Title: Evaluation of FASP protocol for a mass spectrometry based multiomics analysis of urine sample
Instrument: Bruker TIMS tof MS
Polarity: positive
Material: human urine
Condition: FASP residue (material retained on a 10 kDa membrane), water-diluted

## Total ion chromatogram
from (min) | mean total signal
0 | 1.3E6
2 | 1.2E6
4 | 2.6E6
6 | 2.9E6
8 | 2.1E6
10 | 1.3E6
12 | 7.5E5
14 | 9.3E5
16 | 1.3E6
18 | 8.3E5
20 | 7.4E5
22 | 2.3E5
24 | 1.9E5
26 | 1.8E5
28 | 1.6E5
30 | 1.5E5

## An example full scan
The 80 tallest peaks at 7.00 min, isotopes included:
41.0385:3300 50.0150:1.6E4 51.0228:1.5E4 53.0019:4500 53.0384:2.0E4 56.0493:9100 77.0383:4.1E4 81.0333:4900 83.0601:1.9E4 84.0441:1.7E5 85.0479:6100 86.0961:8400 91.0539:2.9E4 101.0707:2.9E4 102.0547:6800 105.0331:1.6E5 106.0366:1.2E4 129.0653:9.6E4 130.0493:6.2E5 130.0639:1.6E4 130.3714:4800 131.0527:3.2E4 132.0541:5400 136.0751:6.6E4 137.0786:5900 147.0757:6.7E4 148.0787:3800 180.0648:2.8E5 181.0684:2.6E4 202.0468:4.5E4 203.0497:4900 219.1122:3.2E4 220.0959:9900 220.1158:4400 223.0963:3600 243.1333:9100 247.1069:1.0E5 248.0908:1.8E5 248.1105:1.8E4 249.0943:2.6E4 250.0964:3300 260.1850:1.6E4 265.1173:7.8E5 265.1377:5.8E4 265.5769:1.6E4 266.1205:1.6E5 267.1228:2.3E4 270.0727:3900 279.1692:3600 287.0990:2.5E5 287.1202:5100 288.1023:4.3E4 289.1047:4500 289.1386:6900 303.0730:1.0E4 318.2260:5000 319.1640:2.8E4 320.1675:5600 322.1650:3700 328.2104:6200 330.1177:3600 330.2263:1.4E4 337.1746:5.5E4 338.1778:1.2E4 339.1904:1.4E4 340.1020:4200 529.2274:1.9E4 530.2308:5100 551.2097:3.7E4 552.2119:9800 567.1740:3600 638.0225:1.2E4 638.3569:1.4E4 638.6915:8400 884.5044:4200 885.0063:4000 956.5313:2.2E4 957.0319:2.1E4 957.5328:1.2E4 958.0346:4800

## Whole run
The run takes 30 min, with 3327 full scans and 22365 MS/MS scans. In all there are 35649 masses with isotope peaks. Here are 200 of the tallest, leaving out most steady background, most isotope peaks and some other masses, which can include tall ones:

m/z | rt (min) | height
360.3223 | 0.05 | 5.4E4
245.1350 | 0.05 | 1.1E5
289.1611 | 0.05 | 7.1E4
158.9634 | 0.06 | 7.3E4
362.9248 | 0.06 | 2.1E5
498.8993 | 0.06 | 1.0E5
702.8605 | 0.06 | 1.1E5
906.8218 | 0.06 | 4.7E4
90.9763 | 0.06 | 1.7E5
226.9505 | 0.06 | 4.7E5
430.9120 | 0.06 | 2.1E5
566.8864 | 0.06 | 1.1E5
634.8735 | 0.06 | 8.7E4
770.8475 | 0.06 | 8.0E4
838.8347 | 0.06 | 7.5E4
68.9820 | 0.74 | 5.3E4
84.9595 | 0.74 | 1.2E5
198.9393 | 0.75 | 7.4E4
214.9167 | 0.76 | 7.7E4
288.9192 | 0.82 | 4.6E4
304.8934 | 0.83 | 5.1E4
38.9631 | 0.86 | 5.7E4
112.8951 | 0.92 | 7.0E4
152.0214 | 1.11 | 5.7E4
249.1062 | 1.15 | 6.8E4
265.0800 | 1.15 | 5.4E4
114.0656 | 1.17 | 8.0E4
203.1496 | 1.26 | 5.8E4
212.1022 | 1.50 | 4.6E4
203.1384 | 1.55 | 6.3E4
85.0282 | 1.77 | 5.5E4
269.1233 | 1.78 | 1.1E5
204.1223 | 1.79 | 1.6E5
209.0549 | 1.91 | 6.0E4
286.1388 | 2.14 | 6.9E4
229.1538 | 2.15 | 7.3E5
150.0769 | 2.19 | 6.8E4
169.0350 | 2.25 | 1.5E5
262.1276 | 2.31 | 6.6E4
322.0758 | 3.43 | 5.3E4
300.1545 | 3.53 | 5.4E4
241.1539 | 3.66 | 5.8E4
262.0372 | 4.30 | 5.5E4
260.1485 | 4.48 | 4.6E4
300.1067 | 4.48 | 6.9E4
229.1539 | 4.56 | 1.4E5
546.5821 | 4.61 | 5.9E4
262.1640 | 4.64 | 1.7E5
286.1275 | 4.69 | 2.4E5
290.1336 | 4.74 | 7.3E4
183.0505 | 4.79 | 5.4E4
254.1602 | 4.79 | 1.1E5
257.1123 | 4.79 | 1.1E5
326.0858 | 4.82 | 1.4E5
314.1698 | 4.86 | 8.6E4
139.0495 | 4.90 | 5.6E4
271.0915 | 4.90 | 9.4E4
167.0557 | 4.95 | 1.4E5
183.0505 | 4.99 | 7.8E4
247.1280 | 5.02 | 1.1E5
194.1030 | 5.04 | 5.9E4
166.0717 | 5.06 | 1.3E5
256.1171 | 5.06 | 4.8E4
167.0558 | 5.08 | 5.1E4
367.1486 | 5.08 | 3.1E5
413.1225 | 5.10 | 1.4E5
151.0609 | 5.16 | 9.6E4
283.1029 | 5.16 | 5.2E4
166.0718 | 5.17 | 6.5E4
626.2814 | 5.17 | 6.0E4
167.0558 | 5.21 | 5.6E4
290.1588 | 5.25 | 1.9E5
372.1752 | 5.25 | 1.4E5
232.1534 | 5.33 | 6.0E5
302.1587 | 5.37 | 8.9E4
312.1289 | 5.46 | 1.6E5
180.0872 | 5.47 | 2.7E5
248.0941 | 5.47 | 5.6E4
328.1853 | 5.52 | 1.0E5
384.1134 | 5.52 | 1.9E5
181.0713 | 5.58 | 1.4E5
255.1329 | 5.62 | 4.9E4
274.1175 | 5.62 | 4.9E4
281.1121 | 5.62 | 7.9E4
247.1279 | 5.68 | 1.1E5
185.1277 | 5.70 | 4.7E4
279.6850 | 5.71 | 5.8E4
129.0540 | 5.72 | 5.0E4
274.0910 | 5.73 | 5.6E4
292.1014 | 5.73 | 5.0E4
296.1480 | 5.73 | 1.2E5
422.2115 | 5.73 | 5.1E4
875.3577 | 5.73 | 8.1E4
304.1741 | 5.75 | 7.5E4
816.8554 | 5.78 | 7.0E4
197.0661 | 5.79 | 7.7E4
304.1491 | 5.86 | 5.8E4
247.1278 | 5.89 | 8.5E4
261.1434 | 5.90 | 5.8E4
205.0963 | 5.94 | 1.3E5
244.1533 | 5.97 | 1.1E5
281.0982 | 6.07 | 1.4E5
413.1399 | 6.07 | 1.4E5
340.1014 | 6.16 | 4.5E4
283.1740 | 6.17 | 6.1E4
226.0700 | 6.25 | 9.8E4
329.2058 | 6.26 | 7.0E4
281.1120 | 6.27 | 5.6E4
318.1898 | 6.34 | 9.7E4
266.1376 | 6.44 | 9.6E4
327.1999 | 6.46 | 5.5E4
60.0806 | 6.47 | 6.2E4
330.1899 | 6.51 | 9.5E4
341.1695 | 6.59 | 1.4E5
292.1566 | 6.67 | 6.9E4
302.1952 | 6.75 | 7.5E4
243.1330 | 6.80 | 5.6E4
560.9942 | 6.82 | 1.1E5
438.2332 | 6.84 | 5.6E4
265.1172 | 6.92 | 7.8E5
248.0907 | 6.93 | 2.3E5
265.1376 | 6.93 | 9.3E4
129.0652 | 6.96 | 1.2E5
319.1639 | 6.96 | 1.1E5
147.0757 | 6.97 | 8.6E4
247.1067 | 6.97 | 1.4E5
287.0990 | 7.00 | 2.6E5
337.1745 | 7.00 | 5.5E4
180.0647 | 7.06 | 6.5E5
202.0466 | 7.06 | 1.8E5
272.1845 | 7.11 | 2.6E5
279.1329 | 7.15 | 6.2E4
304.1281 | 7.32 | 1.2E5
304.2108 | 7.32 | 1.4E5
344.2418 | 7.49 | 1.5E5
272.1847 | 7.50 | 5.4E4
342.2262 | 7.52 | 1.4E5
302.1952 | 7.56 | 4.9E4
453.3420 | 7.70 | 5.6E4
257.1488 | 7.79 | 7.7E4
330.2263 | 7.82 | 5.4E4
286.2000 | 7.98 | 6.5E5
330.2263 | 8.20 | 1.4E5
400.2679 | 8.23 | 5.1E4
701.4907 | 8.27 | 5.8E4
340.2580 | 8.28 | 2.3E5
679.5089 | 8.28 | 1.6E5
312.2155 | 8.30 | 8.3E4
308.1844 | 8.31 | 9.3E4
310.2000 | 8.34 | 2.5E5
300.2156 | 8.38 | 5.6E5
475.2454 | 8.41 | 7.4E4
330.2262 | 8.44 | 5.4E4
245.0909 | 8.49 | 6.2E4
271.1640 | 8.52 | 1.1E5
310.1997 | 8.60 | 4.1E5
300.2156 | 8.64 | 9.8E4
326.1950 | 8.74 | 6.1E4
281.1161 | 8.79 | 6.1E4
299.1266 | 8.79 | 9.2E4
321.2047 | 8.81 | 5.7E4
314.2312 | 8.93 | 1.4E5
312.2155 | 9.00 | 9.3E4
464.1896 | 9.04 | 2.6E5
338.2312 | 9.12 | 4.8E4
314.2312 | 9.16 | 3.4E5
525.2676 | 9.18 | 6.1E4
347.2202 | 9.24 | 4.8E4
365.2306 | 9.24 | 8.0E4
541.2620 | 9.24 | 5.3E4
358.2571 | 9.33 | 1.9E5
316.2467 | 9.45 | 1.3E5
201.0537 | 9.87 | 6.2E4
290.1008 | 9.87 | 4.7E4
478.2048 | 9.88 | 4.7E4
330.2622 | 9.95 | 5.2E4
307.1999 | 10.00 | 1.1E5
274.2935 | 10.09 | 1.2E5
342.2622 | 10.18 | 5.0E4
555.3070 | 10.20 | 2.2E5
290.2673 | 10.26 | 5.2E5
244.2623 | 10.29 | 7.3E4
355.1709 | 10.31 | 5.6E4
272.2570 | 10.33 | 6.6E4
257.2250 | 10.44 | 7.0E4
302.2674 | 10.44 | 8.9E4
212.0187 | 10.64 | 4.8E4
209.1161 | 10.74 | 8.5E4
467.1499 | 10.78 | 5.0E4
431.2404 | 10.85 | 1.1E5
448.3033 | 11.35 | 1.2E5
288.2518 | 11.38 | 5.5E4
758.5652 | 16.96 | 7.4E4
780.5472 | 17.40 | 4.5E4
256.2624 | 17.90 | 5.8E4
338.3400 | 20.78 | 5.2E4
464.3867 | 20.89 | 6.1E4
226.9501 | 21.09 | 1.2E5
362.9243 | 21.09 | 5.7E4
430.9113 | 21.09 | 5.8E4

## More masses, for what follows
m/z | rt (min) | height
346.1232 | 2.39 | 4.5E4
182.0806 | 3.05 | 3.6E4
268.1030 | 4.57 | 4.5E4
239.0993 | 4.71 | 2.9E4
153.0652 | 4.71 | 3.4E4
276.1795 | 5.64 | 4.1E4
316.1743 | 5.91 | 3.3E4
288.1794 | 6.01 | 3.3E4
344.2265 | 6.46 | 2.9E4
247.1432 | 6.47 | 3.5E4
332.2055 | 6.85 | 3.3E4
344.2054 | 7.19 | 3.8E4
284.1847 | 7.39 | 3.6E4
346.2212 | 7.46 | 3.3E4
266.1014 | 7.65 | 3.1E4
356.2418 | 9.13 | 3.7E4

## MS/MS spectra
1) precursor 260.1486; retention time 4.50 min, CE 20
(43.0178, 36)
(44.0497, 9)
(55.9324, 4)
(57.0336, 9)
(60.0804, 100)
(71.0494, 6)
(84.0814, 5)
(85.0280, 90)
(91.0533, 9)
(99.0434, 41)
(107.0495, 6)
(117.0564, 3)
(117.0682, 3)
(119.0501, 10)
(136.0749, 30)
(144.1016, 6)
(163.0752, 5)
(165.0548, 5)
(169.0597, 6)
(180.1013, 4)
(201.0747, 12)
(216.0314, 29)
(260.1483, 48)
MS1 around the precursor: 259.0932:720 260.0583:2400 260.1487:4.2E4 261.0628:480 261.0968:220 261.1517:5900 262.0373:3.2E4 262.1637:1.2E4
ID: Level 3: CAR 5:1;O | C12H21NO5 | [M+H]+. The places of the oxygens and of any double bond are not determined.
Peaks:
43.0178 C2H3O+
44.0497 C2H6N+
57.0336 C3H5O+
60.0804 C3H10N+
71.0494 C4H7O+
84.0814 C5H10N+
85.0280 C4H5O2+
91.0533 C7H7+
99.0434 C5H7O2+
107.0495 C7H7O+
136.0749 C8H10NO+
144.1016 C7H14NO2+
163.0752 C10H11O2+
165.0548 C9H9O3+
201.0747 C9H13O5+
260.1483 C12H22NO5+ precursor

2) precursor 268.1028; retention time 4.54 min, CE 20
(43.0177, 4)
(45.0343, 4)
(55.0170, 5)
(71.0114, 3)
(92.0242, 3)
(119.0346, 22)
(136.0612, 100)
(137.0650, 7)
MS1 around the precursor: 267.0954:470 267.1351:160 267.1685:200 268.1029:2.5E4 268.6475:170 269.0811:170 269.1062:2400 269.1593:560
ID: Putatively Adenosine (C10H13N5O4, [M+H]+): OC1C(O)C(CO)OC1n1cnc2c(N)ncnc21 Isomers are not excluded.
Peaks:
45.0343 C2H5O+
55.0170 C3H3O+
119.0346 C5H3N4+
136.0612 C5H6N5+ protonated adenine

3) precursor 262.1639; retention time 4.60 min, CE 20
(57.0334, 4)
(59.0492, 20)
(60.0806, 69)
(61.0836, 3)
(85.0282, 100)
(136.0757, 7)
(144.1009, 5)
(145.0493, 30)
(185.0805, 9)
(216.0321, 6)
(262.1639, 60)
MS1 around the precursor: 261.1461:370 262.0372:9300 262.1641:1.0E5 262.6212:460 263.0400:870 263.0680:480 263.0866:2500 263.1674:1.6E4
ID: [M+H]+ of CAR 5:0;O, C12H23NO5 (rule-based lipid annotation). Only the carbons, unsaturation and extra oxygens of the chain are known.
Peaks:
57.0334 C3H5O+
59.0492 C3H7O+
60.0806 C3H10N+
85.0282 C4H5O2+
136.0757 C8H10NO+
144.1009 C7H14NO2+
145.0493 C6H9O4+
185.0805 C9H13O4+
262.1639 C12H24NO5+ precursor

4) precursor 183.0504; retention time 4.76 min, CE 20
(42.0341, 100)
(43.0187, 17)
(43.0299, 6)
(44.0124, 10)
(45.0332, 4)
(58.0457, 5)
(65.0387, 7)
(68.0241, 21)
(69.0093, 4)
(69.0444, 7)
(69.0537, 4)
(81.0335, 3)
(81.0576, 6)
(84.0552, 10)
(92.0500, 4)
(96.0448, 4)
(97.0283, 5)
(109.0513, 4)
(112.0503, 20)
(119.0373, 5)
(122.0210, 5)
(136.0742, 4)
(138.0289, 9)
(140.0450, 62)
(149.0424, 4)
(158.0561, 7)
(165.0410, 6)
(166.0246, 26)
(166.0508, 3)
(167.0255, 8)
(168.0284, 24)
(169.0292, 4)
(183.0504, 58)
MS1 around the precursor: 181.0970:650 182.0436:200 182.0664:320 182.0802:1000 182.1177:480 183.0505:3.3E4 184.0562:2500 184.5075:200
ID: Level 3: C6H6N4O3 | [M+H]+ | 7-Methyluric acid or isomer | Cn1c(O)nc2nc(O)nc(O)c21.
Peaks:
42.0341 C2H4N+
44.0124 CH2NO+
69.0444 C3H5N2+
84.0552 C3H6N3+
112.0503 C4H6N3O+
138.0289 C5H4N3O2+
140.0450 C5H6N3O2+
165.0410 C6H5N4O2+
166.0246 C6H4N3O3+
183.0504 C6H7N4O3+ precursor

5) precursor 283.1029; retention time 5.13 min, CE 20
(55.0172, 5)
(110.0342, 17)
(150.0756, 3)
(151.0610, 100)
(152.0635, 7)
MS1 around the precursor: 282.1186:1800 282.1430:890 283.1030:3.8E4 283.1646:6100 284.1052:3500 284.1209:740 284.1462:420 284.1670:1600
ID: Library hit: 1-Methylinosine; C11H14N4O5; [M+H]+; c1(=O)c2ncn(C3OC(CO)C(O)C3O)c2ncn1C. No standard was run, so an isomer is possible.
Peaks:
55.0172 C3H3O+
110.0342 C4H4N3O+
151.0610 C6H7N4O+ from *n1cnc2c(=O)n(C)cnc21

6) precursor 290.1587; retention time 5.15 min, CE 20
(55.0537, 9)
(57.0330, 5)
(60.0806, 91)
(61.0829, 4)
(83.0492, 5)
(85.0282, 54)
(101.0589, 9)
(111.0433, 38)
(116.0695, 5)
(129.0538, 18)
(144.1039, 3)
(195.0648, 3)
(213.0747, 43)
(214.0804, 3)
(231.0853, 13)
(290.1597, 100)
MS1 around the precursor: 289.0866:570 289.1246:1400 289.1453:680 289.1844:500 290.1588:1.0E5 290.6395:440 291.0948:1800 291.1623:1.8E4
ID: [M+H]+ of CAR 6:1;O2, C13H23NO6; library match, given at the level the spectrum supports.
Peaks:
55.0537 C4H7+
57.0330 C3H5O+
60.0806 C3H10N+
83.0492 C5H7O+
85.0282 C4H5O2+
101.0589 C5H9O2+
111.0433 C6H7O2+
129.0538 C6H9O3+
195.0648 C10H11O4+
213.0747 C10H13O5+
231.0853 C10H15O6+
290.1597 C13H24NO6+ precursor

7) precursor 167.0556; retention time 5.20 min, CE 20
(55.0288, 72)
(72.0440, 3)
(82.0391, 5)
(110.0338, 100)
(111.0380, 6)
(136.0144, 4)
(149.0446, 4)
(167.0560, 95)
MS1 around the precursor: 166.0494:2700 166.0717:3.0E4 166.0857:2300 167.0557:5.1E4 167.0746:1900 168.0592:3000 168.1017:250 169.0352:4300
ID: [M+H]+ of 1-Methylxanthine (C6H6N4O2); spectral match. Cn1c(=O)[nH]c2nc[nH]c2c1=O Regioisomers cannot be ruled out by MS2.
Peaks:
55.0288 C2H3N2+
82.0391 C3H4N3+
110.0338 C4H4N3O+
167.0560 C6H7N4O2+ precursor

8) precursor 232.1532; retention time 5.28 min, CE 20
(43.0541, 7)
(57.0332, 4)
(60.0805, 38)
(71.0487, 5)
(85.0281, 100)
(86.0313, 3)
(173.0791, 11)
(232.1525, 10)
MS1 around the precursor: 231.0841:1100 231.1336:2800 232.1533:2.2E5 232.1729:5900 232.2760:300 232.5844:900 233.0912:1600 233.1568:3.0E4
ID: Lipid CAR 4:0 (C11H22NO4, [M]+), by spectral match.
Peaks:
43.0541 C3H7+
57.0332 C3H5O+
60.0805 C3H10N+
71.0487 C4H7O+
85.0281 C4H5O2+
232.1525 C11H22NO4+ precursor

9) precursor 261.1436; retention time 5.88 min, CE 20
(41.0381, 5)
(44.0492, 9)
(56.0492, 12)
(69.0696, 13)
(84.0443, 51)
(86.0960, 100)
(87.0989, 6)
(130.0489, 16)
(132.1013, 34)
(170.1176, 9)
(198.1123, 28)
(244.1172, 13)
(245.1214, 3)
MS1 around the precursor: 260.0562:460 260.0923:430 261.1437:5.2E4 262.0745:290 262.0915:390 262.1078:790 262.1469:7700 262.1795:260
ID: Level 3: C11H20N2O5 | [M+H]+ | gamma-Glutamylleucine or isomer | CC(C)CC(NC(=O)CCC(N)C(=O)O)C(=O)O.
Peaks:
56.0492 C3H6N+
84.0443 C4H6NO+
86.0960 C5H12N+
130.0489 C5H8NO3+
132.1013 C6H14NO2+
170.1176 C9H16NO2+
198.1123 C10H16NO3+
244.1172 C11H18NO5+

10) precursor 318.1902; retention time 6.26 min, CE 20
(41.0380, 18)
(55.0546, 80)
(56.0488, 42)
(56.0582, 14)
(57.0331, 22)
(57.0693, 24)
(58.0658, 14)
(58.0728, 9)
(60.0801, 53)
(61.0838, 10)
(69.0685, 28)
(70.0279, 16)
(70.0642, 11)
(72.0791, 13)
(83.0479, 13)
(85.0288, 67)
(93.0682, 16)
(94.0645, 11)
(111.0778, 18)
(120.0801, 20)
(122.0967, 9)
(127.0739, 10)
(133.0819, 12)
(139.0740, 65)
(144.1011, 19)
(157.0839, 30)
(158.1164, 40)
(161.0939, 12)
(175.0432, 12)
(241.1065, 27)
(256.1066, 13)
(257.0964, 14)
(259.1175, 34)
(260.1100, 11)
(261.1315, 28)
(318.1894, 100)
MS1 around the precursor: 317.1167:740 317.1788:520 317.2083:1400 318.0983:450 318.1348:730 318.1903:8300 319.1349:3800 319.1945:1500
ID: CAR 8:1;O2, C15H27NO6, [M+H]+; acylcarnitine by its class-specific fragments.
Peaks:
41.0380 C3H5+
55.0546 C4H7+
56.0488 C3H6N+
57.0331 C3H5O+
57.0693 C4H9+
58.0658 C3H8N+
60.0801 C3H10N+
70.0279 C3H4NO+
70.0642 C4H8N+
83.0479 C5H7O+
85.0288 C4H5O2+
94.0645 C6H8N+
120.0801 C8H10N+
122.0967 C8H12N+
127.0739 C7H11O2+
139.0740 C8H11O2+
144.1011 C7H14NO2+
158.1164 C8H16NO2+
241.1065 C12H17O5+
259.1175 C12H19O6+
261.1315 C12H21O6+
318.1894 C15H28NO6+ precursor

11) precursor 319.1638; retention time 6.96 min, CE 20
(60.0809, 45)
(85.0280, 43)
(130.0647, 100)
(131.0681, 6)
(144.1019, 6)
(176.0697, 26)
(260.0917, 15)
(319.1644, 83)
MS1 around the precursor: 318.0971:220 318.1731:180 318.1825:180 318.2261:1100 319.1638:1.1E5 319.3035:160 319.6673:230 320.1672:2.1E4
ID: Tentatively C[N+](C)(C)CC(CC(=O)[O-])OC(=O)Cc1c[nH]c2ccccc12 (C17H22N2O4, [M+H]+).
Peaks:
60.0809 C3H10N+
85.0280 C4H5O2+
130.0647 C9H8N+
144.1019 C7H14NO2+
176.0697 C10H10NO2+
260.0917 C14H14NO4+
319.1644 C17H23N2O4+ precursor
Candidates for C17H22N2O4 [M+H]+, with the chance of each:
C[N+](C)(C)CC(CC(=O)[O-])OC(=O)Cc1c[nH]c2ccccc12: 0.62
something else: 0.38

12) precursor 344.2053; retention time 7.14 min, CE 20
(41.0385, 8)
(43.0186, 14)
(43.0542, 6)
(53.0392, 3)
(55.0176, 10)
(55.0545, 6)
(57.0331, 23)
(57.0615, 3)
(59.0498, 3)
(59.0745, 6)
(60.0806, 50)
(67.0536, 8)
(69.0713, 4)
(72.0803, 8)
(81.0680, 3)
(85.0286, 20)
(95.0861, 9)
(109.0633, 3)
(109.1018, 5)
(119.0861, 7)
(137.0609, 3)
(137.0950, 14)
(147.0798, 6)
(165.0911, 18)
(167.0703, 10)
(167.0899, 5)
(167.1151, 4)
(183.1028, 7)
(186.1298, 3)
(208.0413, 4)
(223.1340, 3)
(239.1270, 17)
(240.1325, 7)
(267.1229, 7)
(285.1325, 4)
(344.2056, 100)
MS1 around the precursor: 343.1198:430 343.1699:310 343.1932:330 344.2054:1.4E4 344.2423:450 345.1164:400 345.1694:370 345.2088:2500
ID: acylcarnitine; CAR 10:2;O2; C17H29NO6; [M+H]+. The places of the oxygens and of any double bond are not determined.
Peaks:
41.0385 C3H5+
43.0186 C2H3O+
43.0542 C3H7+
53.0392 C4H5+
55.0176 C3H3O+
55.0545 C4H7+
57.0331 C3H5O+
59.0498 C3H7O+
60.0806 C3H10N+
67.0536 C5H7+
72.0803 C4H10N+
85.0286 C4H5O2+
95.0861 C7H11+
137.0950 C9H13O+
147.0798 C10H11O+
165.0911 C10H13O2+
167.0703 C9H11O3+
167.0899 C6H15O5+
183.1028 C13H13N+•
239.1270 C13H19O4+
285.1325 C14H21O6+
344.2056 C17H30NO6+ precursor

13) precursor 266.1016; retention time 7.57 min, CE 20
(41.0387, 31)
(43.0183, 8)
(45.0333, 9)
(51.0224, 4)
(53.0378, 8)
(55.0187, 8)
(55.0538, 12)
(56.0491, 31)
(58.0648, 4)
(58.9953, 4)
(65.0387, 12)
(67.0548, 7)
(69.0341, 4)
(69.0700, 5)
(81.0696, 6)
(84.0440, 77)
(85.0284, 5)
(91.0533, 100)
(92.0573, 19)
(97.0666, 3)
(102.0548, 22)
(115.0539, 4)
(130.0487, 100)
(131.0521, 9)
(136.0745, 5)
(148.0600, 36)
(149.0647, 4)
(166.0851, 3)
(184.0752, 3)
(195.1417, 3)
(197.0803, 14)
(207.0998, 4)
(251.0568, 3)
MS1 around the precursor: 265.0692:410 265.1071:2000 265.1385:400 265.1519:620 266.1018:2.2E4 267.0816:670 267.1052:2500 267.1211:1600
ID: [M+H]+ of C13H15NO5; a weak lead is N-Phenylacetylglutamic acid, O=C(O)CCC(NC(=O)Cc1ccccc1)C(=O)O or something close to it.
Peaks:
41.0387 C3H5+
43.0183 C2H3O+
45.0333 C2H5O+
53.0378 C4H5+
55.0538 C4H7+
56.0491 C3H6N+
65.0387 C5H5+
67.0548 C5H7+
69.0700 C5H9+
81.0696 C6H9+
84.0440 C4H6NO+
85.0284 C4H5O2+
91.0533 C7H7+
102.0548 C4H8NO2+
115.0539 C9H7+
130.0487 C5H8NO3+
136.0745 C8H10NO+
148.0600 C5H10NO4+
197.0803 C10H13O4+
Candidates for C13H15NO5 [M+H]+, with the chance of each:
N-Phenylacetylglutamic acid, O=C(O)CCC(NC(=O)Cc1ccccc1)C(=O)O: 0.37
something else: 0.63

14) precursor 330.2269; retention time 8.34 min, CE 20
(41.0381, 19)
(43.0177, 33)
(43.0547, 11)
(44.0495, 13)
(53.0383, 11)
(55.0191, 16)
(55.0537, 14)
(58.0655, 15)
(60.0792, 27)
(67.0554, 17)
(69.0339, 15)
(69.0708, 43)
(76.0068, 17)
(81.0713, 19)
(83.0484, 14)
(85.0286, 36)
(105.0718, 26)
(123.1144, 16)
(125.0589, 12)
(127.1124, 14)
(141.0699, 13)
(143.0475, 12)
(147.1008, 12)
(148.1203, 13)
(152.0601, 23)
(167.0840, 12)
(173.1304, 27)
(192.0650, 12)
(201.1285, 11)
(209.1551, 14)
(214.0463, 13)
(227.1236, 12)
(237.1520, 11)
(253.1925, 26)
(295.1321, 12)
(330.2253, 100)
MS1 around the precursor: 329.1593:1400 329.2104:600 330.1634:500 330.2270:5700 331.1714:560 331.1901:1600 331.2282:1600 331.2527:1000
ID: acylcarnitine; CAR 10:1;O; C17H31NO5; [M+H]+. Only the carbons, unsaturation and extra oxygens of the chain are known.
Peaks:
41.0381 C3H5+
43.0177 C2H3O+
43.0547 C3H7+
44.0495 C2H6N+
53.0383 C4H5+
55.0537 C4H7+
58.0655 C3H8N+
69.0339 C4H5O+
83.0484 C5H7O+
85.0286 C4H5O2+
125.0589 C7H9O2+
141.0699 C11H9+
147.1008 C7H15O3+
167.0840 C13H11+
330.2253 C17H32NO5+ precursor

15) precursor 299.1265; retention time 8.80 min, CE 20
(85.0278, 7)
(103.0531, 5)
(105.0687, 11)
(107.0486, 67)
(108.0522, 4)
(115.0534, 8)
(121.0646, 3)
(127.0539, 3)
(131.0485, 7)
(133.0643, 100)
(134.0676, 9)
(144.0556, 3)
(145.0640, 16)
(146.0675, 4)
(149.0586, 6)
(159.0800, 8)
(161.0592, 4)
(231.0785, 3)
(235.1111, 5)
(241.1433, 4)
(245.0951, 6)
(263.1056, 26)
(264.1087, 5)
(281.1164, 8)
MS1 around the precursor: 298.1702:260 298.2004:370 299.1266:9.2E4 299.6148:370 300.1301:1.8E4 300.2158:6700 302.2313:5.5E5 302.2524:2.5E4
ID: C18H18O4, [M+H]+: Enterolactone or an isomer (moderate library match). O=C1OCC(Cc2cccc(O)c2)C1Cc1cccc(O)c1.
Peaks:
105.0687 C8H9+
107.0486 C7H7O+
121.0646 C8H9O+
131.0485 C9H7O+
133.0643 C9H9O+
145.0640 C10H9O+
149.0586 C9H9O2+
159.0800 C11H11O+
161.0592 C10H9O2+
235.1111 C17H15O+
245.0951 C18H13O+
263.1056 C18H15O2+
281.1164 C18H17O3+

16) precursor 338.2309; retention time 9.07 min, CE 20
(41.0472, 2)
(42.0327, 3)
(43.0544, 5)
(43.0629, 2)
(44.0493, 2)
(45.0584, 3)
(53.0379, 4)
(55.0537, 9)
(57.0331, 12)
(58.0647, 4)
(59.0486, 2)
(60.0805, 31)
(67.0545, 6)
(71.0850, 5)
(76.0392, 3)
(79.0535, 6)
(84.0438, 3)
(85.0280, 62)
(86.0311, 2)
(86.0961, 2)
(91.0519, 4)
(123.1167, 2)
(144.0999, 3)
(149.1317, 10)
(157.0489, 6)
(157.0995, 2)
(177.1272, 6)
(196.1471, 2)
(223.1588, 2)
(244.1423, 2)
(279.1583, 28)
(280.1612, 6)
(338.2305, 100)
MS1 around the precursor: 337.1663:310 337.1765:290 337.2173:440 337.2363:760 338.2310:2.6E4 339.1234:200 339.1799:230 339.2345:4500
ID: CAR 12:3, C19H31NO4, [M+H]+; acylcarnitine by its class-specific fragments.
Peaks:
42.0327 C2H4N+
43.0544 C3H7+
53.0379 C4H5+
55.0537 C4H7+
57.0331 C3H5O+
58.0647 C3H8N+
60.0805 C3H10N+
67.0545 C5H7+
71.0850 C5H11+
76.0392 C2H6NO2+
79.0535 C6H7+
84.0438 C4H6NO+
85.0280 C4H5O2+
149.1317 C11H17+
157.0489 C7H9O4+
177.1272 C12H17O+
279.1583 C16H23O4+
338.2305 C19H32NO4+ precursor

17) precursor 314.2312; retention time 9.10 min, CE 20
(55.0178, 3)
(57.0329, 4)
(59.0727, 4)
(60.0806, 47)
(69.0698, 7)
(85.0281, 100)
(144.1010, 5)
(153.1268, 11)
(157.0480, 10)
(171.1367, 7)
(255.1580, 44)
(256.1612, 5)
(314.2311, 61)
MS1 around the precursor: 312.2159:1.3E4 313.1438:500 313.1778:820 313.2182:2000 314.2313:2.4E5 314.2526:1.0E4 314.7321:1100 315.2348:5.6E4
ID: Fragments are those of a acylcarnitine. Mass fits CAR 10:1, C17H31NO4, as [M+H]+. Double-bond position and branching are not determined.
Peaks:
57.0329 C3H5O+
60.0806 C3H10N+
69.0698 C5H9+
85.0281 C4H5O2+
144.1010 C7H14NO2+
153.1268 C10H17O+
157.0480 C7H9O4+
171.1367 C10H19O2+
255.1580 C14H23O4+
314.2311 C17H32NO4+ precursor

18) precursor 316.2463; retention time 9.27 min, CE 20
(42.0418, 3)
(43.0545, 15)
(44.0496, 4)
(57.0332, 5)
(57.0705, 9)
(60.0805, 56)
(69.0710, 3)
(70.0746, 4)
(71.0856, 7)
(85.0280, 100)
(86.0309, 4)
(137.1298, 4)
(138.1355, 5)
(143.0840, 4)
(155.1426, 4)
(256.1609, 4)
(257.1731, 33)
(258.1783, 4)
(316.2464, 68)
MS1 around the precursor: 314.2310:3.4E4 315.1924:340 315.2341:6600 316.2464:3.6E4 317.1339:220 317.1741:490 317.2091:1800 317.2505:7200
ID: [M+H]+ of CAR 10:0, C17H33NO4 (rule-based lipid annotation).
Peaks:
43.0545 C3H7+
57.0332 C3H5O+
57.0705 C4H9+
60.0805 C3H10N+
71.0856 C5H11+
85.0280 C4H5O2+
155.1426 C10H19O+
257.1731 C14H25O4+
316.2464 C17H34NO4+ precursor

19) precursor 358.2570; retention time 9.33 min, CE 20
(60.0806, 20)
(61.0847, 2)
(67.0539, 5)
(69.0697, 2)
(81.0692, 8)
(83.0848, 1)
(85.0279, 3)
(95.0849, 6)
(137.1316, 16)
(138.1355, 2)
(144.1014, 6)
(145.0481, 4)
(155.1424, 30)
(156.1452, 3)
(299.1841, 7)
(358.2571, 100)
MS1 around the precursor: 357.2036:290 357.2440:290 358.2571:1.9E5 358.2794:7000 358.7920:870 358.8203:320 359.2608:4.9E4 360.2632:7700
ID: A weak lead: CAR 12:1;O, C19H35NO5, [M+H]+.
Peaks:
60.0806 C3H10N+
67.0539 C5H7+
69.0697 C5H9+
81.0692 C6H9+
85.0279 C4H5O2+
95.0849 C7H11+
137.1316 C10H17+
144.1014 C7H14NO2+
145.0481 C6H9O4+
155.1424 C10H19O+
299.1841 C16H27O5+
358.2571 C19H36NO5+ precursor

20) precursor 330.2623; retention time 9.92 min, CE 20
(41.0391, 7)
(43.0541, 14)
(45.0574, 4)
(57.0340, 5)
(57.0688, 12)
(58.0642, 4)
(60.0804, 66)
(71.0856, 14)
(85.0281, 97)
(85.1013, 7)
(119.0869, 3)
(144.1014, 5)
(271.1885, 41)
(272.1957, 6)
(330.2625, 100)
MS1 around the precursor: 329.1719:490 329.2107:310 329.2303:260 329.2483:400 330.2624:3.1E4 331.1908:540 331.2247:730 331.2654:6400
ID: [M+H]+ of CAR 11:0, C18H35NO4 (rule-based lipid annotation).
Peaks:
41.0391 C3H5+
43.0541 C3H7+
57.0340 C3H5O+
57.0688 C4H9+
58.0642 C3H8N+
60.0804 C3H10N+
71.0856 C5H11+
85.0281 C4H5O2+
85.1013 C6H13+
144.1014 C7H14NO2+
271.1885 C15H27O4+
330.2625 C18H36NO4+ precursor

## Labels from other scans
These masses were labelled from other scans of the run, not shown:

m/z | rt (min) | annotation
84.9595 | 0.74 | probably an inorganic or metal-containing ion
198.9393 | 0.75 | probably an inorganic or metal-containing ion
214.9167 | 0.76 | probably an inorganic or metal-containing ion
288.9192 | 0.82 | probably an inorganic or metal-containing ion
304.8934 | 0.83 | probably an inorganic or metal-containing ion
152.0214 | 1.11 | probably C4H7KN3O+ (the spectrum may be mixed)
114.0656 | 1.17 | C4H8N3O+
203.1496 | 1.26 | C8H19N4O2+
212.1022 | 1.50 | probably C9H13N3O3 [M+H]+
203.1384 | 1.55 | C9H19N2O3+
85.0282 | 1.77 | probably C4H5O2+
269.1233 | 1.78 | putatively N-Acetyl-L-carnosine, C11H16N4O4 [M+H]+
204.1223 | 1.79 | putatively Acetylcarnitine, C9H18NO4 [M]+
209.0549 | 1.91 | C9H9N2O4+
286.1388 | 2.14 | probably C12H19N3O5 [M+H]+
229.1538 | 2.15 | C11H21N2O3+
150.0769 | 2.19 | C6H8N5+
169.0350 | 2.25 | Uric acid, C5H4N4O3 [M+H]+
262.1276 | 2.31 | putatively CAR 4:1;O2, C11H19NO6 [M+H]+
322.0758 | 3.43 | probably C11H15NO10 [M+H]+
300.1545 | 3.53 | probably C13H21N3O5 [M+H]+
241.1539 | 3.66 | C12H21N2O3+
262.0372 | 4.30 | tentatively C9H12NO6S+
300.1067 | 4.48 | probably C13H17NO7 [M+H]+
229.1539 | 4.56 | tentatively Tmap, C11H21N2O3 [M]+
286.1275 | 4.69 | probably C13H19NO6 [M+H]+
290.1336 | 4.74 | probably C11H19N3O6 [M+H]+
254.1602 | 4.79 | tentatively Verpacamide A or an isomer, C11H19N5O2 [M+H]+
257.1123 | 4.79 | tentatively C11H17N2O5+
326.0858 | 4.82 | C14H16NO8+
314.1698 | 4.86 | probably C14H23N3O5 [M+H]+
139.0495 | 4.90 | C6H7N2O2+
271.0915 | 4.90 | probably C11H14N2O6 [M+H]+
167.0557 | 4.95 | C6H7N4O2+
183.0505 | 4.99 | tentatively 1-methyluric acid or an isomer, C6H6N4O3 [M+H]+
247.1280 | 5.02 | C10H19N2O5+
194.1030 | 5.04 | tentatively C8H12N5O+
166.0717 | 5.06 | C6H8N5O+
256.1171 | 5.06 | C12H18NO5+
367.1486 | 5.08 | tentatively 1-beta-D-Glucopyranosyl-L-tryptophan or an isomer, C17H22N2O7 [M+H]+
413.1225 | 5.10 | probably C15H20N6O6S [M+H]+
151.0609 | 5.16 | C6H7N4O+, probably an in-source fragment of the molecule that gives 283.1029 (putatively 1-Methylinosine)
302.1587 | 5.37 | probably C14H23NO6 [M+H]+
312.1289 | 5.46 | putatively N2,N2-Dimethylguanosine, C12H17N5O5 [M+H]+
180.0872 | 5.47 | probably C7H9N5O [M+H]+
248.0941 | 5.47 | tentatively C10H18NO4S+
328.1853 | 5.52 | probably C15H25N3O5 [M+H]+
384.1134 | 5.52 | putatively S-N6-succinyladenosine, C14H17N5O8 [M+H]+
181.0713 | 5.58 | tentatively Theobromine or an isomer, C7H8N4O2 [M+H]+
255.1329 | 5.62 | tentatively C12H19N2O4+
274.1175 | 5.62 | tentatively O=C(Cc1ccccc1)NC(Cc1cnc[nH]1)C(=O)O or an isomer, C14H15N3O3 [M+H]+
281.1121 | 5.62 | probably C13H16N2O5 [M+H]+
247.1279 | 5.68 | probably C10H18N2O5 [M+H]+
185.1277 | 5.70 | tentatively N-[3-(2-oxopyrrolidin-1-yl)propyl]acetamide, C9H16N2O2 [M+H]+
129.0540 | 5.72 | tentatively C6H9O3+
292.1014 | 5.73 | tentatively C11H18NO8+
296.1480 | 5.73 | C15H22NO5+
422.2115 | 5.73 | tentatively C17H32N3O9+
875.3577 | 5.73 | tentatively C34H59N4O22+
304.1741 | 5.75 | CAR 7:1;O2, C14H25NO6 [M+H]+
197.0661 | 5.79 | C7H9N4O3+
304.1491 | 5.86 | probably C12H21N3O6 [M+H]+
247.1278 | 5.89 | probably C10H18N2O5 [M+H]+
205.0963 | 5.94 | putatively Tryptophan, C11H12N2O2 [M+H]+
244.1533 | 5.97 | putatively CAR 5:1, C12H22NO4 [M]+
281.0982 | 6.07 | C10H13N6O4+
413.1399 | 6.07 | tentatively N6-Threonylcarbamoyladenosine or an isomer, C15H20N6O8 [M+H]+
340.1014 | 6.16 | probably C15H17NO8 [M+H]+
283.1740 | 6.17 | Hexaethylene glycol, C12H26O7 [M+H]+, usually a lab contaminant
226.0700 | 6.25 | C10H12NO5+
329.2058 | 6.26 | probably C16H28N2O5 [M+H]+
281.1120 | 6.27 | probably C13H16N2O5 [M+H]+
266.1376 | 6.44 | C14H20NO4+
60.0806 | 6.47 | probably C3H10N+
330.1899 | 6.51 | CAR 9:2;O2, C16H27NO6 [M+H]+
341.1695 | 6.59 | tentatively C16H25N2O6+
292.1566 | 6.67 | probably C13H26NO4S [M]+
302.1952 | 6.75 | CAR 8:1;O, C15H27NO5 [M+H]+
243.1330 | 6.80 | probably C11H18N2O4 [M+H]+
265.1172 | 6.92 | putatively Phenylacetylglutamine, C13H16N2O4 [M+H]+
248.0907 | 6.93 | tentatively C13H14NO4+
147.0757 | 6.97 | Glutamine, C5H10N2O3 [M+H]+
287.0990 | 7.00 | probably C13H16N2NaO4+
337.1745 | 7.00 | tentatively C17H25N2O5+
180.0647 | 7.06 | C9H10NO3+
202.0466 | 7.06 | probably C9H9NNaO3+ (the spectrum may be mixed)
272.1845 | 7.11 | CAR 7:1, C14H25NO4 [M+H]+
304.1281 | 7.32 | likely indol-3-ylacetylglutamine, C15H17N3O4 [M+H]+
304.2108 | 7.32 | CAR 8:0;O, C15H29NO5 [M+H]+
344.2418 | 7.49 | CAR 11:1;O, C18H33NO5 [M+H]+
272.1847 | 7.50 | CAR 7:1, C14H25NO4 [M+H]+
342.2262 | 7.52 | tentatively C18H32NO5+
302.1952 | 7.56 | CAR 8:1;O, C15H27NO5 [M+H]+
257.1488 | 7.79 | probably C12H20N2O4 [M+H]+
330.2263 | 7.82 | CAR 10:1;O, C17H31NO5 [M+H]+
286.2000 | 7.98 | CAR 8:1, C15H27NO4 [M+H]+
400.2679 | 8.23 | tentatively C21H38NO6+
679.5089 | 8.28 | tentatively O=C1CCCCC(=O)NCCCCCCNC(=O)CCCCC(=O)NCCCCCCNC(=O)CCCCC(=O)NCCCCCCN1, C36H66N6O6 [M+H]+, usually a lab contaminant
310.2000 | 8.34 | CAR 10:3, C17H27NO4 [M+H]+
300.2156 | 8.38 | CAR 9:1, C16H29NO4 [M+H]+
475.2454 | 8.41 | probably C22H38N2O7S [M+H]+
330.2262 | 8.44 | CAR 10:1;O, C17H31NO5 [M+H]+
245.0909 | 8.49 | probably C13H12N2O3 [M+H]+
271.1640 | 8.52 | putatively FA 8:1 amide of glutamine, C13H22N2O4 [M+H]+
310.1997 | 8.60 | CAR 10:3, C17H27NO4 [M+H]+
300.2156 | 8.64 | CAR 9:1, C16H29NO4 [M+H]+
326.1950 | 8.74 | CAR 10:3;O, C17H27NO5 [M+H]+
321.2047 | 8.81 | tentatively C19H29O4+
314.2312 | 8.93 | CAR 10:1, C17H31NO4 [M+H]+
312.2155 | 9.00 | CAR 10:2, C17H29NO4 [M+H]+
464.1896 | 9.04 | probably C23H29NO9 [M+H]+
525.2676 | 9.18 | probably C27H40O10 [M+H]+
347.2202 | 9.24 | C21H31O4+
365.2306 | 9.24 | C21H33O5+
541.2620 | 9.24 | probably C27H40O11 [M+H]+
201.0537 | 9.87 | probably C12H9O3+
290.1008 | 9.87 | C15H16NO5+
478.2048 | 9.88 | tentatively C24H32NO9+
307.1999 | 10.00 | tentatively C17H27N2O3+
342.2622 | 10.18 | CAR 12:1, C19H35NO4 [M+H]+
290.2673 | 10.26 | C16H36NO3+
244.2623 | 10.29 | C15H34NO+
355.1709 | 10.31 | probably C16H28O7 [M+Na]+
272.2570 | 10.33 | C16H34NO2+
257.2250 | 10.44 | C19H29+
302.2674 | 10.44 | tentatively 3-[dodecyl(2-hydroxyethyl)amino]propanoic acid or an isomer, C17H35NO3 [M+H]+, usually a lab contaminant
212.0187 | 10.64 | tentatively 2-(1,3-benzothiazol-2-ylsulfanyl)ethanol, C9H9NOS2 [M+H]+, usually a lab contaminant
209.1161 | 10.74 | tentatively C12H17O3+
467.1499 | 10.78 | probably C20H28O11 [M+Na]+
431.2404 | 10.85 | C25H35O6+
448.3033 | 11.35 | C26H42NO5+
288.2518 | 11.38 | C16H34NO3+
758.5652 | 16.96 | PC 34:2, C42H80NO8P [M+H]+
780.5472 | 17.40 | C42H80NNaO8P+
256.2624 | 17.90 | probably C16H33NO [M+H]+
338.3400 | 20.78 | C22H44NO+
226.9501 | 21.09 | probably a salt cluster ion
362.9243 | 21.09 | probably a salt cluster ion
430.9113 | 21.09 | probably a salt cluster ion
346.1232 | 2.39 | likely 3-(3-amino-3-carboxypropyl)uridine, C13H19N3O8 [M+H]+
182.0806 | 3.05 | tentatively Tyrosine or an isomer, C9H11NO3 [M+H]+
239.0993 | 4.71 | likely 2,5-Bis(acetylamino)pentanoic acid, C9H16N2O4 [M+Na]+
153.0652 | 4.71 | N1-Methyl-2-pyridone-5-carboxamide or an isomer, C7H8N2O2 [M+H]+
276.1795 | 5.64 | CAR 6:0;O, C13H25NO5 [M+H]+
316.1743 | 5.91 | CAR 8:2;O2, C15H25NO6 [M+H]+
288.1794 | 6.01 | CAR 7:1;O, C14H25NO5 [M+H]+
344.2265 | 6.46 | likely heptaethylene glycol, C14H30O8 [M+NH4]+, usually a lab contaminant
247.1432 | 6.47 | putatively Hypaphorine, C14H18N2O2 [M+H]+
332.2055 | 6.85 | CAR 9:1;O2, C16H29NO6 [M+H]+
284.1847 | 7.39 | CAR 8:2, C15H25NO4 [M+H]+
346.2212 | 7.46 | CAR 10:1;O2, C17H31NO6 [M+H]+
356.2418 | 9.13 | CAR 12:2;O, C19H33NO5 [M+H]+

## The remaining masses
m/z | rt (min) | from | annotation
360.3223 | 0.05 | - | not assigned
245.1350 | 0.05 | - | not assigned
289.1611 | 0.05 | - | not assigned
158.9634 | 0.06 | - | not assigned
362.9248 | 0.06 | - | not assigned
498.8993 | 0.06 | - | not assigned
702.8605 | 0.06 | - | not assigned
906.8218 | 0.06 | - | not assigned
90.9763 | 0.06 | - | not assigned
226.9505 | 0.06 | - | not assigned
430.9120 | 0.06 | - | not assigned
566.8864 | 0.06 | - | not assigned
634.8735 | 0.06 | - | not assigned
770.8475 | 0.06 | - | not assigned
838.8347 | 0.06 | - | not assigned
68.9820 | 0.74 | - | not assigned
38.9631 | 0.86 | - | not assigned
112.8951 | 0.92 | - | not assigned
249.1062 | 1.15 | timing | probably [2M+Na]+ of the molecule that gives 114.0656 (C4H7N3O)
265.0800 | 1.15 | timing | probably [2M+K]+ of the molecule that gives 114.0656 (C4H7N3O)
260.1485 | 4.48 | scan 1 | CAR 5:1;O, C12H21NO5 [M+H]+
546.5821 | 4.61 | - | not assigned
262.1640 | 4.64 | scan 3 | CAR 5:0;O, C12H23NO5 [M+H]+
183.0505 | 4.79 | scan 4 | tentatively 7-Methyluric acid or an isomer, C6H6N4O3 [M+H]+
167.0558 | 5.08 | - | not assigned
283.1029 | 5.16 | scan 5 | putatively 1-Methylinosine, C11H14N4O5 [M+H]+
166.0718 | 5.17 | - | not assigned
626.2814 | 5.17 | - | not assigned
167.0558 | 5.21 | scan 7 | putatively 1-Methylxanthine, C6H6N4O2 [M+H]+
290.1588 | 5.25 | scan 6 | putatively CAR 6:1;O2, C13H23NO6 [M+H]+
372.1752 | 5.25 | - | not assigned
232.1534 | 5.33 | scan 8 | putatively CAR 4:0, C11H22NO4 [M]+
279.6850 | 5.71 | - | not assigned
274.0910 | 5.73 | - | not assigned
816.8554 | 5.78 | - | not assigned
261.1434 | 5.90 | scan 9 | tentatively gamma-Glutamylleucine or an isomer, C11H20N2O5 [M+H]+
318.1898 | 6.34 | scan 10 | CAR 8:1;O2, C15H27NO6 [M+H]+
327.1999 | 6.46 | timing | probably [M+H]+ of the molecule that gives 344.2265 (likely heptaethylene glycol), usually a lab contaminant
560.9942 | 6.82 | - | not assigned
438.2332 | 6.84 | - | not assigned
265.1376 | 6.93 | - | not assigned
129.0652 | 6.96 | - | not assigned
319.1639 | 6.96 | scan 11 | tentatively C[N+](C)(C)CC(CC(=O)[O-])OC(=O)Cc1c[nH]c2ccccc12, C17H22N2O4 [M+H]+
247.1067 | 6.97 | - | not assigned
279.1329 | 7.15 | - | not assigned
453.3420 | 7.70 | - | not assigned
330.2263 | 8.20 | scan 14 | CAR 10:1;O, C17H31NO5 [M+H]+
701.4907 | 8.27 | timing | probably [M+Na]+ of the molecule that gives 679.5089 (C36H66N6O6), usually a lab contaminant
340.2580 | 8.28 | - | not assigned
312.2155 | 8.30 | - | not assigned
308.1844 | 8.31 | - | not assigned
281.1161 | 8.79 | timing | probably [M+H-H2O]+ of the molecule that gives 299.1266 (tentatively Enterolactone or an isomer)
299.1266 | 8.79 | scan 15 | tentatively Enterolactone or an isomer, C18H18O4 [M+H]+
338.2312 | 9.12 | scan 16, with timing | CAR 12:3, C19H31NO4 [M+H]+, though it may just be [M+H-H2O]+ of the molecule that gives 356.2418 (CAR 12:2;O)
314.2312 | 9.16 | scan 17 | CAR 10:1, C17H31NO4 [M+H]+
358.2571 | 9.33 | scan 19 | tentatively CAR 12:1;O, C19H35NO5 [M+H]+
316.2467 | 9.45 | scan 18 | CAR 10:0, C17H33NO4 [M+H]+
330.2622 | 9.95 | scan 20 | CAR 11:0, C18H35NO4 [M+H]+
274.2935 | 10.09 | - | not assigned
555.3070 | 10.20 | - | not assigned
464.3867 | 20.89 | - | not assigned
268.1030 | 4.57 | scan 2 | putatively Adenosine, C10H13N5O4 [M+H]+
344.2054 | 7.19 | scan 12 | CAR 10:2;O2, C17H29NO6 [M+H]+
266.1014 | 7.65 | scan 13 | tentatively N-Phenylacetylglutamic acid or an isomer, C13H15NO5 [M+H]+

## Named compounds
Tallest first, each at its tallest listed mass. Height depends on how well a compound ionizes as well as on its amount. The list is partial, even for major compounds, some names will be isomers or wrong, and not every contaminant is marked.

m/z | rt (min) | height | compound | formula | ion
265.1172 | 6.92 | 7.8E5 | putatively Phenylacetylglutamine | C13H16N2O4 | [M+H]+
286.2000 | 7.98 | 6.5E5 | CAR 8:1 | C15H27NO4 | [M+H]+
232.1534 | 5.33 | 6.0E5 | putatively CAR 4:0 | C11H22NO4 | [M]+
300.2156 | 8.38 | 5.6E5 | CAR 9:1 | C16H29NO4 | [M+H]+
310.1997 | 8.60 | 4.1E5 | CAR 10:3 | C17H27NO4 | [M+H]+
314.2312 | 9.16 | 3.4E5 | CAR 10:1 | C17H31NO4 | [M+H]+
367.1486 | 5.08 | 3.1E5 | tentatively 1-beta-D-Glucopyranosyl-L-tryptophan or an isomer | C17H22N2O7 | [M+H]+
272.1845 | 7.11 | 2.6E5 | CAR 7:1 | C14H25NO4 | [M+H]+
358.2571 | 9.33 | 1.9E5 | tentatively CAR 12:1;O | C19H35NO5 | [M+H]+
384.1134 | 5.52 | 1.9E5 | putatively S-N6-succinyladenosine | C14H17N5O8 | [M+H]+
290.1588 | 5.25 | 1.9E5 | putatively CAR 6:1;O2 | C13H23NO6 | [M+H]+
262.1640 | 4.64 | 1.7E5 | CAR 5:0;O | C12H23NO5 | [M+H]+
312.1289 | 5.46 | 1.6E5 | putatively N2,N2-Dimethylguanosine | C12H17N5O5 | [M+H]+
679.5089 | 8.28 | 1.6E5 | tentatively O=C1CCCCC(=O)NCCCCCCNC(=O)CCCCC(=O)NCCCCCCNC(=O)CCCCC(=O)NCCCCCCN1, usually a lab contaminant | C36H66N6O6 | [M+H]+
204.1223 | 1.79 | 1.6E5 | putatively Acetylcarnitine | C9H18NO4 | [M]+
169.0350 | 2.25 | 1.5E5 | Uric acid | C5H4N4O3 | [M+H]+
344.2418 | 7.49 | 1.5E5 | CAR 11:1;O | C18H33NO5 | [M+H]+
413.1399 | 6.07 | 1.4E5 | tentatively N6-Threonylcarbamoyladenosine or an isomer | C15H20N6O8 | [M+H]+
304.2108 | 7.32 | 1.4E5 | CAR 8:0;O | C15H29NO5 | [M+H]+
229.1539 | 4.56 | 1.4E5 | tentatively Tmap | C11H21N2O3 | [M]+
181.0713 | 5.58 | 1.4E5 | tentatively Theobromine or an isomer | C7H8N4O2 | [M+H]+
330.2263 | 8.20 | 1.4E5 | CAR 10:1;O | C17H31NO5 | [M+H]+
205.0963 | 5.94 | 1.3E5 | putatively Tryptophan | C11H12N2O2 | [M+H]+
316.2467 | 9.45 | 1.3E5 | CAR 10:0 | C17H33NO4 | [M+H]+
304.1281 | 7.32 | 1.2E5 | likely indol-3-ylacetylglutamine | C15H17N3O4 | [M+H]+
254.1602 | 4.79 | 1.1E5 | tentatively Verpacamide A or an isomer | C11H19N5O2 | [M+H]+
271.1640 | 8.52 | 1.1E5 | putatively FA 8:1 amide of glutamine | C13H22N2O4 | [M+H]+
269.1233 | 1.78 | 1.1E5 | putatively N-Acetyl-L-carnosine | C11H16N4O4 | [M+H]+
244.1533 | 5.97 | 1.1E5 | putatively CAR 5:1 | C12H22NO4 | [M]+
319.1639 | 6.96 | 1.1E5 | tentatively C[N+](C)(C)CC(CC(=O)[O-])OC(=O)Cc1c[nH]c2ccccc12 | C17H22N2O4 | [M+H]+
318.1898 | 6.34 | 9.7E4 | CAR 8:1;O2 | C15H27NO6 | [M+H]+
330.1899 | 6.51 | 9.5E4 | CAR 9:2;O2 | C16H27NO6 | [M+H]+
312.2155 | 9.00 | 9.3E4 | CAR 10:2 | C17H29NO4 | [M+H]+
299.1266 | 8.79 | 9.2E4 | tentatively Enterolactone or an isomer | C18H18O4 | [M+H]+
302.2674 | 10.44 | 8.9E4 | tentatively 3-[dodecyl(2-hydroxyethyl)amino]propanoic acid or an isomer, usually a lab contaminant | C17H35NO3 | [M+H]+
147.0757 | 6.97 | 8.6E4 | Glutamine | C5H10N2O3 | [M+H]+
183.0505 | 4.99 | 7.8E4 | tentatively 1-methyluric acid or an isomer | C6H6N4O3 | [M+H]+
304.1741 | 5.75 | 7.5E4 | CAR 7:1;O2 | C14H25NO6 | [M+H]+
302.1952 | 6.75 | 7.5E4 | CAR 8:1;O | C15H27NO5 | [M+H]+
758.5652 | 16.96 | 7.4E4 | PC 34:2 | C42H80NO8P | [M+H]+
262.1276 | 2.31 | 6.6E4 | putatively CAR 4:1;O2 | C11H19NO6 | [M+H]+
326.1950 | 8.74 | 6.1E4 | CAR 10:3;O | C17H27NO5 | [M+H]+
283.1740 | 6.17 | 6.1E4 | Hexaethylene glycol, usually a lab contaminant | C12H26O7 | [M+H]+
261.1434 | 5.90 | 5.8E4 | tentatively gamma-Glutamylleucine or an isomer | C11H20N2O5 | [M+H]+
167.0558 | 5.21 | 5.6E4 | putatively 1-Methylxanthine | C6H6N4O2 | [M+H]+
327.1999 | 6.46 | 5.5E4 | likely heptaethylene glycol, usually a lab contaminant | C14H30O8 | probably [M+H]+
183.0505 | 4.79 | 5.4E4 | tentatively 7-Methyluric acid or an isomer | C6H6N4O3 | [M+H]+
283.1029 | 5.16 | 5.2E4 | putatively 1-Methylinosine | C11H14N4O5 | [M+H]+
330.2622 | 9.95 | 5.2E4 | CAR 11:0 | C18H35NO4 | [M+H]+
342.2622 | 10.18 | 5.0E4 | CAR 12:1 | C19H35NO4 | [M+H]+
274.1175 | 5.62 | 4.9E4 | tentatively O=C(Cc1ccccc1)NC(Cc1cnc[nH]1)C(=O)O or an isomer | C14H15N3O3 | [M+H]+
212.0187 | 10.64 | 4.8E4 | tentatively 2-(1,3-benzothiazol-2-ylsulfanyl)ethanol, usually a lab contaminant | C9H9NOS2 | [M+H]+
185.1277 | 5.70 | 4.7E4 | tentatively N-[3-(2-oxopyrrolidin-1-yl)propyl]acetamide | C9H16N2O2 | [M+H]+
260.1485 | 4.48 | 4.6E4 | CAR 5:1;O | C12H21NO5 | [M+H]+
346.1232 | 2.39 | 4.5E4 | likely 3-(3-amino-3-carboxypropyl)uridine | C13H19N3O8 | [M+H]+
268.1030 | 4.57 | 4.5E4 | putatively Adenosine | C10H13N5O4 | [M+H]+
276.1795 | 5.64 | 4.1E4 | CAR 6:0;O | C13H25NO5 | [M+H]+
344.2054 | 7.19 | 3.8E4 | CAR 10:2;O2 | C17H29NO6 | [M+H]+
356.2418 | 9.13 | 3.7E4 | CAR 12:2;O | C19H33NO5 | [M+H]+
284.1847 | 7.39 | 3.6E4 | CAR 8:2 | C15H25NO4 | [M+H]+
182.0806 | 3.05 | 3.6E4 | tentatively Tyrosine or an isomer | C9H11NO3 | [M+H]+
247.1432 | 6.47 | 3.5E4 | putatively Hypaphorine | C14H18N2O2 | [M+H]+
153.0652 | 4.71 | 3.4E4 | N1-Methyl-2-pyridone-5-carboxamide or an isomer | C7H8N2O2 | [M+H]+
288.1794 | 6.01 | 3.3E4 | CAR 7:1;O | C14H25NO5 | [M+H]+
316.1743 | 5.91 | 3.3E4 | CAR 8:2;O2 | C15H25NO6 | [M+H]+
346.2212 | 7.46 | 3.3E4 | CAR 10:1;O2 | C17H31NO6 | [M+H]+
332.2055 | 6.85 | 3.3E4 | CAR 9:1;O2 | C16H29NO6 | [M+H]+
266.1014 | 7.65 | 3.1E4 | tentatively N-Phenylacetylglutamic acid or an isomer | C13H15NO5 | [M+H]+
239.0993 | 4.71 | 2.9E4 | likely 2,5-Bis(acetylamino)pentanoic acid | C9H16N2O4 | [M+Na]+